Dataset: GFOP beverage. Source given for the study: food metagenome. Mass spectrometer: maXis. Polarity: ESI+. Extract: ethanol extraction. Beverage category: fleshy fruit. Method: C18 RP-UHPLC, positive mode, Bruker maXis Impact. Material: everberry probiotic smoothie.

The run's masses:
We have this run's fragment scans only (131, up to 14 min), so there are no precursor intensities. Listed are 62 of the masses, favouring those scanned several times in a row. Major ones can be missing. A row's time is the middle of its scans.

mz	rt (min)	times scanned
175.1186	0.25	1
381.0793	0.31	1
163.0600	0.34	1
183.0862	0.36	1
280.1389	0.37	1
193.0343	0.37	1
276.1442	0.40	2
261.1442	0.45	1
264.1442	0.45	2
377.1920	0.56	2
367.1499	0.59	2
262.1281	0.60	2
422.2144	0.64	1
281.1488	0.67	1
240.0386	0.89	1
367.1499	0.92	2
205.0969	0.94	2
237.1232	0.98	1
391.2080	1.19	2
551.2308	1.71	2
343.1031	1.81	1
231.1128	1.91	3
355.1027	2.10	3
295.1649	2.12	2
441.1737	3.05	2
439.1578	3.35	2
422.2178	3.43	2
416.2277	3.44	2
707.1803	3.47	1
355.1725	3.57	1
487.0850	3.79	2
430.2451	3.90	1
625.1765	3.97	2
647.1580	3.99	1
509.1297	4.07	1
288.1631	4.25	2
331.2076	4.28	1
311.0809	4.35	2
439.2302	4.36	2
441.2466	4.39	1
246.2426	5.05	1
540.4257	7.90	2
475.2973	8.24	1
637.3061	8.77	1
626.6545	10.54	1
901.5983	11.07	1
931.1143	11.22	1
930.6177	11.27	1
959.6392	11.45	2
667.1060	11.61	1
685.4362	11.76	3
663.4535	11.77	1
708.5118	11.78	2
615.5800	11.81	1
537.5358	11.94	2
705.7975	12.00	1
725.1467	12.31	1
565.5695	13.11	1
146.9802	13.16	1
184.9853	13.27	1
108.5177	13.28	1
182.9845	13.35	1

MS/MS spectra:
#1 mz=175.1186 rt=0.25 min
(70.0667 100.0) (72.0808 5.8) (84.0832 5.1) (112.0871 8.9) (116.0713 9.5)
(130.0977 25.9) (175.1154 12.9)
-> Likely Arginine, NC(N)=NCCCC(N)C(=O)O (C6H14N4O2, [M+H]+). Much of the strong signal is not assigned to this ion.

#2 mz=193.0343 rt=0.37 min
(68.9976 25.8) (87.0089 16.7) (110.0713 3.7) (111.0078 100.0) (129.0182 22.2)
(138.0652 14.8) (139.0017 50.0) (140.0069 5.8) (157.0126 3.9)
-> Putatively Citric acid (C6H8O7, [M+H]+): O=C(O)CC(O)(CC(=O)O)C(=O)O. Compound class: Carboxylic acids and derivatives.
Peak formulas, by exact mass:
- 68.9976: C3HO2+
- 111.0078: C5H3O3+
- 129.0182: C5H5O4+ (CH2O2 + H2O lost)

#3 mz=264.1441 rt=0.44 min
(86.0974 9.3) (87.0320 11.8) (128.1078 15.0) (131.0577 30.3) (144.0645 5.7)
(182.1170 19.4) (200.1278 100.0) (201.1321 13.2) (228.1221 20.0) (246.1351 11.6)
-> Likely formula C11H21NO6 ([M+H]+, ion C11H22NO6+). Estimated probability 0.99. Class: Carboxylic acids and derivatives.
Ranked candidates for C11H21NO6 [M+H]+:
- CC(C)CC(NCC(=O)C(O)C(O)CO)C(=O)O (0.19)
- CC(C)CC(NCC1(O)OCC(O)C1O)C(=O)O (in silico) (0.16)
- not listed (0.65)
Peak formulas, by exact mass:
- 86.0974: C5H12N+
- 128.1078: C7H14NO+
- 144.0645: C6H10NO3+
- 182.1170: C10H16NO2+
- 200.1278: C10H18NO3+ (CH2O2 + H2O lost)
- 228.1221: C11H18NO4+ (2 H2O lost)
- 246.1351: C11H20NO5+ (H2O lost)

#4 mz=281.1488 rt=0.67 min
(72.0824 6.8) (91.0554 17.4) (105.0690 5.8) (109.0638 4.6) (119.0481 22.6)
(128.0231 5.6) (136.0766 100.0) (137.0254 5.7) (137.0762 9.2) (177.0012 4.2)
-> C14H20N2O4, [M+H]+: Tyrosyl-Valine or an isomer (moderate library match). CC(C)C(NC(=O)C(N)Cc1ccc(O)cc1)C(=O)O. Belongs to Carboxylic acids and derivatives.
Peak formulas, by exact mass:
- 91.0554: C7H7+
- 119.0481: C8H7O+
- 136.0766: C8H10NO+

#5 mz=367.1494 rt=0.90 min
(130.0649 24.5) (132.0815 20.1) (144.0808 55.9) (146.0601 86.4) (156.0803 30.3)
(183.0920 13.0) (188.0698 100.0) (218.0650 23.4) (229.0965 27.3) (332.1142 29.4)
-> Formula C17H22N2O7, ion [M+H]+. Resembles 1-beta-D-Glucopyranosyl-L-tryptophan (NC(Cc1cn(C2OC(CO)C(O)C(O)C2O)c2ccccc12)C(=O)O) but not peak for peak; possibly an isomer. (Nucleosides, nucleotides, and analogues / Nucleoside and nucleotide analogues).
Peak formulas, by exact mass:
- 130.0649: C9H8N+
- 132.0815: C9H10N+
- 144.0808: C10H10N+
- 146.0601: C9H8NO+
- 156.0803: C11H10N+
- 183.0920: C12H11N2+
- 188.0698: C11H10NO2+
- 218.0650: C8H12NO6+
- 229.0965: C13H13N2O2+
- 332.1142: C17H18NO6+ (H2O + NH3 lost)

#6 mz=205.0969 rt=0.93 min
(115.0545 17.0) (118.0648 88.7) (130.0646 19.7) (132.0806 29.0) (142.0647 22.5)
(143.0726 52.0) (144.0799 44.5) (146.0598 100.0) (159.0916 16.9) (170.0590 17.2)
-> Neutral formula C11H12N2O2 ([M+H]+); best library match Tryptophan, SMILES NC(Cc1c[nH]c2ccccc12)C(=O)O. Belongs to Organoheterocyclic compounds / Indoles and derivatives.
Peak formulas, by exact mass:
- 115.0545: C9H7+ (C2H6N2O2 lost)
- 118.0648: C8H8N+ (piece *c1c[nH]c2ccccc12)
- 130.0646: C9H8N+ indolylmethyl (quinolinium)
- 132.0806: C9H10N+ (piece *Cc1c[nH]c2ccccc12)
- 142.0647: C10H8N+ (CH5NO2 lost)
- 143.0726: C10H9N+•
- 144.0799: C10H10N+ (CH3NO2 lost)
- 146.0598: C9H8NO+ (C2H5NO lost)
- 159.0916: C10H11N2+ tryptophan immonium
- 170.0590: C11H8NO+ (H2O + NH3 lost)

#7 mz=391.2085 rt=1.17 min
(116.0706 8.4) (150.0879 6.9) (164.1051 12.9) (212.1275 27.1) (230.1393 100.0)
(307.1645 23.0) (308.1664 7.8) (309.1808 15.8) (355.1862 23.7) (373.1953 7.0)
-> Likely formula C17H30N2O8 ([M+H]+, ion C17H31N2O8+). Estimated probability 0.92. Class: Carboxylic acids and derivatives.
Ranked candidates for C17H30N2O8 [M+H]+:
- CC(C)CC(NCC(=O)C(O)C(O)C(O)CO)C(=O)N1CCCC1C(=O)O (in silico) (0.17)
- CCC(C)C(NCC(=O)C(O)C(O)C(O)CO)C(=O)N1CCCC1C(=O)O (in silico) (0.03)
- not listed (0.80)
Peak formulas, by exact mass:
- 116.0706: C5H10NO2+
- 212.1275: C11H18NO3+
- 230.1393: C11H20NO4+
- 307.1645: C16H23N2O4+
- 309.1808: C16H25N2O4+
- 355.1862: C17H27N2O6+ (2 H2O lost)
- 373.1953: C17H29N2O7+ (H2O lost)

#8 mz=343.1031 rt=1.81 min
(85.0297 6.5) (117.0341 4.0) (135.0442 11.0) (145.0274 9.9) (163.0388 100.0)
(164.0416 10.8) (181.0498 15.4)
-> Tentatively Caffeic acid hexoside, O=C(C=Cc1ccc(O)c(O)c1)OC1OC(CO)C(O)C(O)C1O or a related isomer (C15H18O9, [M+H]+). Estimated probability 0.60. Class: Cinnamic acids and derivatives.
Peak formulas, by exact mass:
- 117.0341: C8H5O+
- 135.0442: C8H7O2+
- 145.0274: C9H5O2+
- 163.0388: C9H7O3+
- 181.0498: C9H9O4+

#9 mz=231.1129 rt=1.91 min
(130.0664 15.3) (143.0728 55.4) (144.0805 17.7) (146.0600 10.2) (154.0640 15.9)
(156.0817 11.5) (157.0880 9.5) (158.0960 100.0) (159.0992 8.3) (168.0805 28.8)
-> Level 2: Tetrahydroharman-3-carboxylic acid | C13H14N2O2 | [M+H]+ | CC1NC(C(=O)O)Cc2c1[nH]c1ccccc21. (Alkaloids and derivatives > Harmala alkaloids).
Peak formulas, by exact mass:
- 143.0728: C10H9N+•
- 144.0805: C10H10N+ (C3H5NO2 lost)
- 146.0600: C9H8NO+ (C4H7NO lost)
- 156.0817: C11H10N+ (C2H5NO2 lost)
- 158.0960: C11H12N+ (C2H3NO2 lost)
- 168.0805: C12H10N+ (CH5NO2 lost)

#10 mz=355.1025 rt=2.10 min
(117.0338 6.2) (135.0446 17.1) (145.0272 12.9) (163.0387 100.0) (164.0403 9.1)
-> Level 2: Chlorogenic Acid | C16H18O9 | [M+H]+ | O=C(C=Cc1ccc(O)c(O)c1)OC1CC(O)(C(=O)O)CC(O)C1O The isomer Cryptochlorogenic acid (O=C(C=Cc1ccc(O)c(O)c1)OC1C(O)CC(O)(C(=O)O)CC1O) fits about as well. (Organic oxygen compounds / Organooxygen compounds).
Peak formulas, by exact mass:
- 117.0338: C8H5O+
- 135.0446: C8H7O2+
- 163.0387: C9H7O3+

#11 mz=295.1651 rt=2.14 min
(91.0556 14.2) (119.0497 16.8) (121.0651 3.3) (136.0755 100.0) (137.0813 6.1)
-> Putatively H-Tyr-Leu-OH (C15H22N2O4, [M+H]+): CC(C)CC(NC(=O)C(N)Cc1ccc(O)cc1)C(=O)O The spectrum does not separate it from H-Tyr-Ile-OH (CCC(C)C(NC(=O)C(N)Cc1ccc(O)cc1)C(=O)O). Class: Organic acids and derivatives / Carboxylic acids and derivatives.
Peak formulas, by exact mass:
- 119.0497: C8H7O+
- 121.0651: C8H9O+
- 136.0755: C8H10NO+

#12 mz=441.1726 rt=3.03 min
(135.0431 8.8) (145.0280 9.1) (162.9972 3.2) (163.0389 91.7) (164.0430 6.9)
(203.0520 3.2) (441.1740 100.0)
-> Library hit: O=C(C=Cc1ccc(O)c(O)c1)OCC1OC(OC2CCCCC2O)C(O)C(O)C1O; C21H28O10; [M+H]+. Isomers are not excluded. Class: Phenylpropanoids and polyketides > Cinnamic acids and derivatives.
Peak formulas, by exact mass:
- 135.0431: C8H7O2+
- 145.0280: C9H5O2+
- 163.0389: C9H7O3+
- 441.1740: C21H29O10+ precursor

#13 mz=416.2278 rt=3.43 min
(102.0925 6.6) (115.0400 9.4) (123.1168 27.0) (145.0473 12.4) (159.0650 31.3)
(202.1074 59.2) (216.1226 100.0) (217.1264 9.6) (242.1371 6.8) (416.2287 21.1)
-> Likely formula C20H33NO8 ([M+H]+, ion C20H34NO8+). Estimated probability 0.98.
Ranked candidates for C20H33NO8 [M+H]+:
- COC(=O)CCC(=O)OCCN1C(C)(C)CC(OC(=O)CCC(=O)O)CC1(C)C (in silico) (0.17)
- not listed (0.83)
Peak formulas, by exact mass:
- 102.0925: C5H12NO+
- 115.0400: C5H7O3+
- 123.1168: C9H15+
- 159.0650: C7H11O4+
- 202.1074: C9H16NO4+
- 216.1226: C10H18NO4+
- 242.1371: C12H20NO4+
- 416.2287: C20H34NO8+ precursor

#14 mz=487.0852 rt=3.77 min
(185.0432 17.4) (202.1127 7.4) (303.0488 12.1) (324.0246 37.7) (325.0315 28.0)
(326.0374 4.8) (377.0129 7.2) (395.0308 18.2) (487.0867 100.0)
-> Hyperoside, O=c1c(OC2OC(CO)C(O)C(O)C2O)c(-c2ccc(O)c(O)c2)oc2cc(O)cc(O)c12 or a close isomer (C21H20O12, [M+Na]+). Estimated probability 0.93. Class: Flavonoids.
Ranked candidates for C21H20O12 [M+Na]+:
- Hyperoside, O=c1c(OC2OC(CO)C(O)C(O)C2O)c(-c2ccc(O)c(O)c2)oc2cc(O)cc(O)c12 (0.40)
- Spiraeoside, O=c1c(O)c(-c2ccc(OC3OC(CO)C(O)C(O)C3O)c(O)c2)oc2cc(O)cc(O)c12 (0.04)
- not listed (0.56)
Peak formulas, by exact mass:
- 185.0432: C6H10NaO5+
- 324.0246: C15H9NaO7+•
- 325.0315: C15H10NaO7+
- 487.0867: C21H20NaO12+ precursor

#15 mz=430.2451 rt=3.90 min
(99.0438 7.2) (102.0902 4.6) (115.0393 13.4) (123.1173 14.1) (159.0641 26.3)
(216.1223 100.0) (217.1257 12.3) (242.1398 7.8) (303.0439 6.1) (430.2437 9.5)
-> Likely COC(=O)CCC(=O)OCCN1C(C)(C)CC(OC(=O)CCC(=O)OC)CC1(C)C (C21H35NO8, [M+H]+). Estimated probability 0.78. Class: Carboxylic acids and derivatives.
Ranked candidates for C21H35NO8 [M+H]+:
- COC(=O)CCC(=O)OCCN1C(C)(C)CC(OC(=O)CCC(=O)OC)CC1(C)C (0.78)
- not listed (0.22)
Peak formulas, by exact mass:
- 99.0438: C5H7O2+
- 115.0393: C5H7O3+ (piece *C(=O)CCC(=O)OC)
- 123.1173: C9H15+
- 159.0641: C7H11O4+ (piece *CCOC(=O)CCC(=O)OC)
- 216.1223: C10H18NO4+
- 242.1398: C12H20NO4+
- 430.2437: C21H36NO8+ precursor

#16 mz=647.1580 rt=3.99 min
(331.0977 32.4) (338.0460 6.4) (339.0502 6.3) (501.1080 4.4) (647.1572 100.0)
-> Likely isorhamnetin-3-O-rutinoside, COc1cc(-c2oc3cc(O)cc(O)c3c(=O)c2OC2OC(COC3OC(C)C(O)C(O)C3O)C(O)C(O)C2O)ccc1O or a close isomer (C28H32O16, [M+Na]+). Estimated probability 0.88. Class: Flavonoids.
Peak formulas, by exact mass:
- 339.0502: C18H11O7+
- 647.1572: C28H32NaO16+ precursor

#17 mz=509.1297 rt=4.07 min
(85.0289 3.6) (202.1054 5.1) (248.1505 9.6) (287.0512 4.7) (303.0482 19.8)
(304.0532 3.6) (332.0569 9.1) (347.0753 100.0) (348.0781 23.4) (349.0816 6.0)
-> Likely Syringetin-3-O-glucoside, COc1cc(-c2oc3cc(O)cc(O)c3c(=O)c2OC2OC(CO)C(O)C(O)C2O)cc(OC)c1O or a close isomer (C23H24O13, [M+H]+). Estimated probability 0.73. Class: Flavonoids.
Ranked candidates for C23H24O13 [M+H]+:
- Syringetin-3-O-glucoside, COc1cc(-c2oc3cc(O)cc(O)c3c(=O)c2OC2OC(CO)C(O)C(O)C2O)cc(OC)c1O (0.15)
- not listed (0.85)
Peak formulas, by exact mass:
- 303.0482: C15H11O7+
- 347.0753: C17H15O8+

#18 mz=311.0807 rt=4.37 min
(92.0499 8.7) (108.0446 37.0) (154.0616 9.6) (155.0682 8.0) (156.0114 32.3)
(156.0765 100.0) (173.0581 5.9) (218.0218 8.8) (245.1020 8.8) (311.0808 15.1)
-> Likely Sulfadimethoxine, COc1cc(NS(=O)(=O)c2ccc(N)cc2)nc(OC)n1 (C12H14N4O4S, [M+H]+). Estimated probability 0.79. Class: Benzene and substituted derivatives.
Ranked candidates for C12H14N4O4S [M+H]+:
- Sulfadimethoxine, COc1cc(NS(=O)(=O)c2ccc(N)cc2)nc(OC)n1 (0.79)
- sulphamoprine, COc1cc(OC)nc(NS(=O)(=O)c2ccc(N)cc2)n1 (0.09)
- Sulfadoxine, COc1ncnc(NS(=O)(=O)c2ccc(N)cc2)c1OC (0.05)
- not listed (0.07)
Peak formulas, by exact mass:
- 92.0499: C6H6N+ (piece *c1ccc(N)cc1)
- 108.0446: C6H6NO+
- 154.0616: C6H8N3O2+ (piece *Nc1cc(OC)nc(OC)n1)
- 156.0114: C6H6NO2S+ (piece *S(=O)(=O)c1ccc(N)cc1)
- 156.0765: C6H10N3O2+ (piece *Nc1cc(OC)nc(OC)n1)
- 218.0218: C6H8N3O4S+ (piece *S(=O)(=O)Nc1cc(OC)nc(OC)n1)
- 245.1020: C12H13N4O2+ (H2O2S lost)
- 311.0808: C12H15N4O4S+ precursor

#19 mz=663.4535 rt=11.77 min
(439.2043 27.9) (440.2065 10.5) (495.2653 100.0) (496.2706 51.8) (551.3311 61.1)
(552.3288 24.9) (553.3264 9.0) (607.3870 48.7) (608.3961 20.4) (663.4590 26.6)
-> [M+H]+ of Tris(2,4-di-tert-butylphenyl)phosphate (C42H63O4P); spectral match. CC(C)(C)c1ccc(OP(=O)(Oc2ccc(C(C)(C)C)cc2C(C)(C)C)Oc2ccc(C(C)(C)C)cc2C(C)(C)C)c(C(C)(C)C)c1. Class: Organic acids and derivatives > Organic phosphoric acids and derivatives.
Peak formulas, by exact mass:
- 439.2043: C26H32O4P+
- 495.2653: C30H40O4P+
- 496.2706: C30H41O4P+•
- 551.3311: C34H48O4P+
- 607.3870: C38H56O4P+ (C4H8 lost)
- 608.3961: C38H57O4P+•
- 663.4590: C42H64O4P+ precursor

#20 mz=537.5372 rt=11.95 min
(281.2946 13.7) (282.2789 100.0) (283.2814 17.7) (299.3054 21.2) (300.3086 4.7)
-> Tentatively N-[2-(hexadecanoylamino)ethyl]hexadecanamide, CCCCCCCCCCCCCCCC(=O)NCCNC(=O)CCCCCCCCCCCCCCC or a related isomer (C34H68N2O2, [M+H]+). Estimated probability 0.68. Class: Fatty Acyls.
Peak formulas, by exact mass:
- 281.2946: C18H37N2+
- 282.2789: C18H36NO+
- 299.3054: C18H39N2O+

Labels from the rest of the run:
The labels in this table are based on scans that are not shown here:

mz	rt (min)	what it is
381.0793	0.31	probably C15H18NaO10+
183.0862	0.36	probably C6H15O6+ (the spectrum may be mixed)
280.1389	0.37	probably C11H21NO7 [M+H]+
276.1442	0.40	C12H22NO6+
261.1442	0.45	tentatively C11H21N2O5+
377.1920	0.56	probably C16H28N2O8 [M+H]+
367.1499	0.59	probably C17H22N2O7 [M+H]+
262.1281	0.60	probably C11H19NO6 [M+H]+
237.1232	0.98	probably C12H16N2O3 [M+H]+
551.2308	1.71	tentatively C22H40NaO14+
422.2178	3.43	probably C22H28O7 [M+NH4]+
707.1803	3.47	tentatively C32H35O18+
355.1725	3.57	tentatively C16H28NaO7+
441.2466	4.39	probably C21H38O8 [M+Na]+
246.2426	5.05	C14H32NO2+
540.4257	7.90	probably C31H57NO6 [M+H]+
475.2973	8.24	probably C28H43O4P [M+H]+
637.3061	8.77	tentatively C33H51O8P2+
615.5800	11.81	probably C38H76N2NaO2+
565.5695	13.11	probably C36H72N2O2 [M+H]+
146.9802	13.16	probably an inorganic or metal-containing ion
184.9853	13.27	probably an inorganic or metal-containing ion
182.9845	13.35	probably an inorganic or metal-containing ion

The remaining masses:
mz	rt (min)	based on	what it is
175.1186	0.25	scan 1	likely Arginine, C6H14N4O2 [M+H]+ (the spectrum may be mixed)
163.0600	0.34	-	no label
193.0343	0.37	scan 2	putatively Citric acid, C6H8O7 [M+H]+
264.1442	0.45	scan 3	probably C11H21NO6 [M+H]+
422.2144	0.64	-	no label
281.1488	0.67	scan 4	tentatively Tyrosyl-Valine or an isomer, C14H20N2O4 [M+H]+
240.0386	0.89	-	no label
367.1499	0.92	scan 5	tentatively 1-beta-D-Glucopyranosyl-L-tryptophan or an isomer, C17H22N2O7 [M+H]+
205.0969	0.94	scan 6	putatively Tryptophan, C11H12N2O2 [M+H]+
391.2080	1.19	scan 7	probably C17H30N2O8 [M+H]+
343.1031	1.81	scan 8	tentatively Caffeic acid hexoside or an isomer, C15H18O9 [M+H]+
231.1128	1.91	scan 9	putatively Tetrahydroharman-3-carboxylic acid, C13H14N2O2 [M+H]+
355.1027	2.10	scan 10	putatively Chlorogenic Acid or an isomer, C16H18O9 [M+H]+
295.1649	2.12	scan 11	putatively H-Tyr-Leu-OH or an isomer, C15H22N2O4 [M+H]+
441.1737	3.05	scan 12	putatively O=C(C=Cc1ccc(O)c(O)c1)OCC1OC(OC2CCCCC2O)C(O)C(O)C1O or an isomer, C21H28O10 [M+H]+
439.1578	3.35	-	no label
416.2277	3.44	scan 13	probably C20H33NO8 [M+H]+
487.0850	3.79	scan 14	Hyperoside or an isomer, C21H20O12 [M+Na]+
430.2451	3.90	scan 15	likely COC(=O)CCC(=O)OCCN1C(C)(C)CC(OC(=O)CCC(=O)OC)CC1(C)C, C21H35NO8 [M+H]+, usually a lab contaminant
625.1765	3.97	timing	probably [M+H]+ of the molecule that gives 647.1580 (likely isorhamnetin-3-O-rutinoside or an isomer)
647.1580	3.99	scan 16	likely isorhamnetin-3-O-rutinoside or an isomer, C28H32O16 [M+Na]+
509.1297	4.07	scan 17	likely Syringetin-3-O-glucoside or an isomer, C23H24O13 [M+H]+
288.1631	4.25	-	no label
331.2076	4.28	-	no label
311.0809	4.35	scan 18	likely Sulfadimethoxine, C12H14N4O4S [M+H]+, often an added standard
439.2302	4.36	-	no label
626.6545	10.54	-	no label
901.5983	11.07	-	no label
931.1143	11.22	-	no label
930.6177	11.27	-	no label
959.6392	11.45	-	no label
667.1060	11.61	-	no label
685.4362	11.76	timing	probably [M+Na]+ of the molecule that gives 663.4535 (putatively Tris(2,4-di-tert-butylphenyl)phosphate), usually a lab contaminant
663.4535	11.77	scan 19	putatively Tris(2,4-di-tert-butylphenyl)phosphate, C42H63O4P [M+H]+, usually a lab contaminant
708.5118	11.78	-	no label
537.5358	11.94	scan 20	tentatively N-[2-(hexadecanoylamino)ethyl]hexadecanamide or an isomer, C34H68N2O2 [M+H]+, usually a lab contaminant
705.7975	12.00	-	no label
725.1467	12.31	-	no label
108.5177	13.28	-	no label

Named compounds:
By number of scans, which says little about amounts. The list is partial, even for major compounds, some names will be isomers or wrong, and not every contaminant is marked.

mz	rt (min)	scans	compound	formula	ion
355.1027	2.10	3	putatively Chlorogenic Acid or an isomer	C16H18O9	[M+H]+
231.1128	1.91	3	putatively Tetrahydroharman-3-carboxylic acid	C13H14N2O2	[M+H]+
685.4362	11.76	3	putatively Tris(2,4-di-tert-butylphenyl)phosphate, usually a lab contaminant	C42H63O4P	probably [M+Na]+
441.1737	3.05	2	putatively O=C(C=Cc1ccc(O)c(O)c1)OCC1OC(OC2CCCCC2O)C(O)C(O)C1O or an isomer	C21H28O10	[M+H]+
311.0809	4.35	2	likely Sulfadimethoxine, often an added standard	C12H14N4O4S	[M+H]+
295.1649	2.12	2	putatively H-Tyr-Leu-OH or an isomer	C15H22N2O4	[M+H]+
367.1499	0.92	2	tentatively 1-beta-D-Glucopyranosyl-L-tryptophan or an isomer	C17H22N2O7	[M+H]+
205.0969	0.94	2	putatively Tryptophan	C11H12N2O2	[M+H]+
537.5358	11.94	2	tentatively N-[2-(hexadecanoylamino)ethyl]hexadecanamide or an isomer, usually a lab contaminant	C34H68N2O2	[M+H]+
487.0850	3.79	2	Hyperoside or an isomer	C21H20O12	[M+Na]+
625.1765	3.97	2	likely isorhamnetin-3-O-rutinoside or an isomer	C28H32O16	probably [M+H]+
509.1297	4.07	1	likely Syringetin-3-O-glucoside or an isomer	C23H24O13	[M+H]+
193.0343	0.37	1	putatively Citric acid	C6H8O7	[M+H]+
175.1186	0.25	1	likely Arginine (the spectrum may be mixed)	C6H14N4O2	[M+H]+
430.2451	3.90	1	likely COC(=O)CCC(=O)OCCN1C(C)(C)CC(OC(=O)CCC(=O)OC)CC1(C)C, usually a lab contaminant	C21H35NO8	[M+H]+
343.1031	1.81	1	tentatively Caffeic acid hexoside or an isomer	C15H18O9	[M+H]+
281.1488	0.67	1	tentatively Tyrosyl-Valine or an isomer	C14H20N2O4	[M+H]+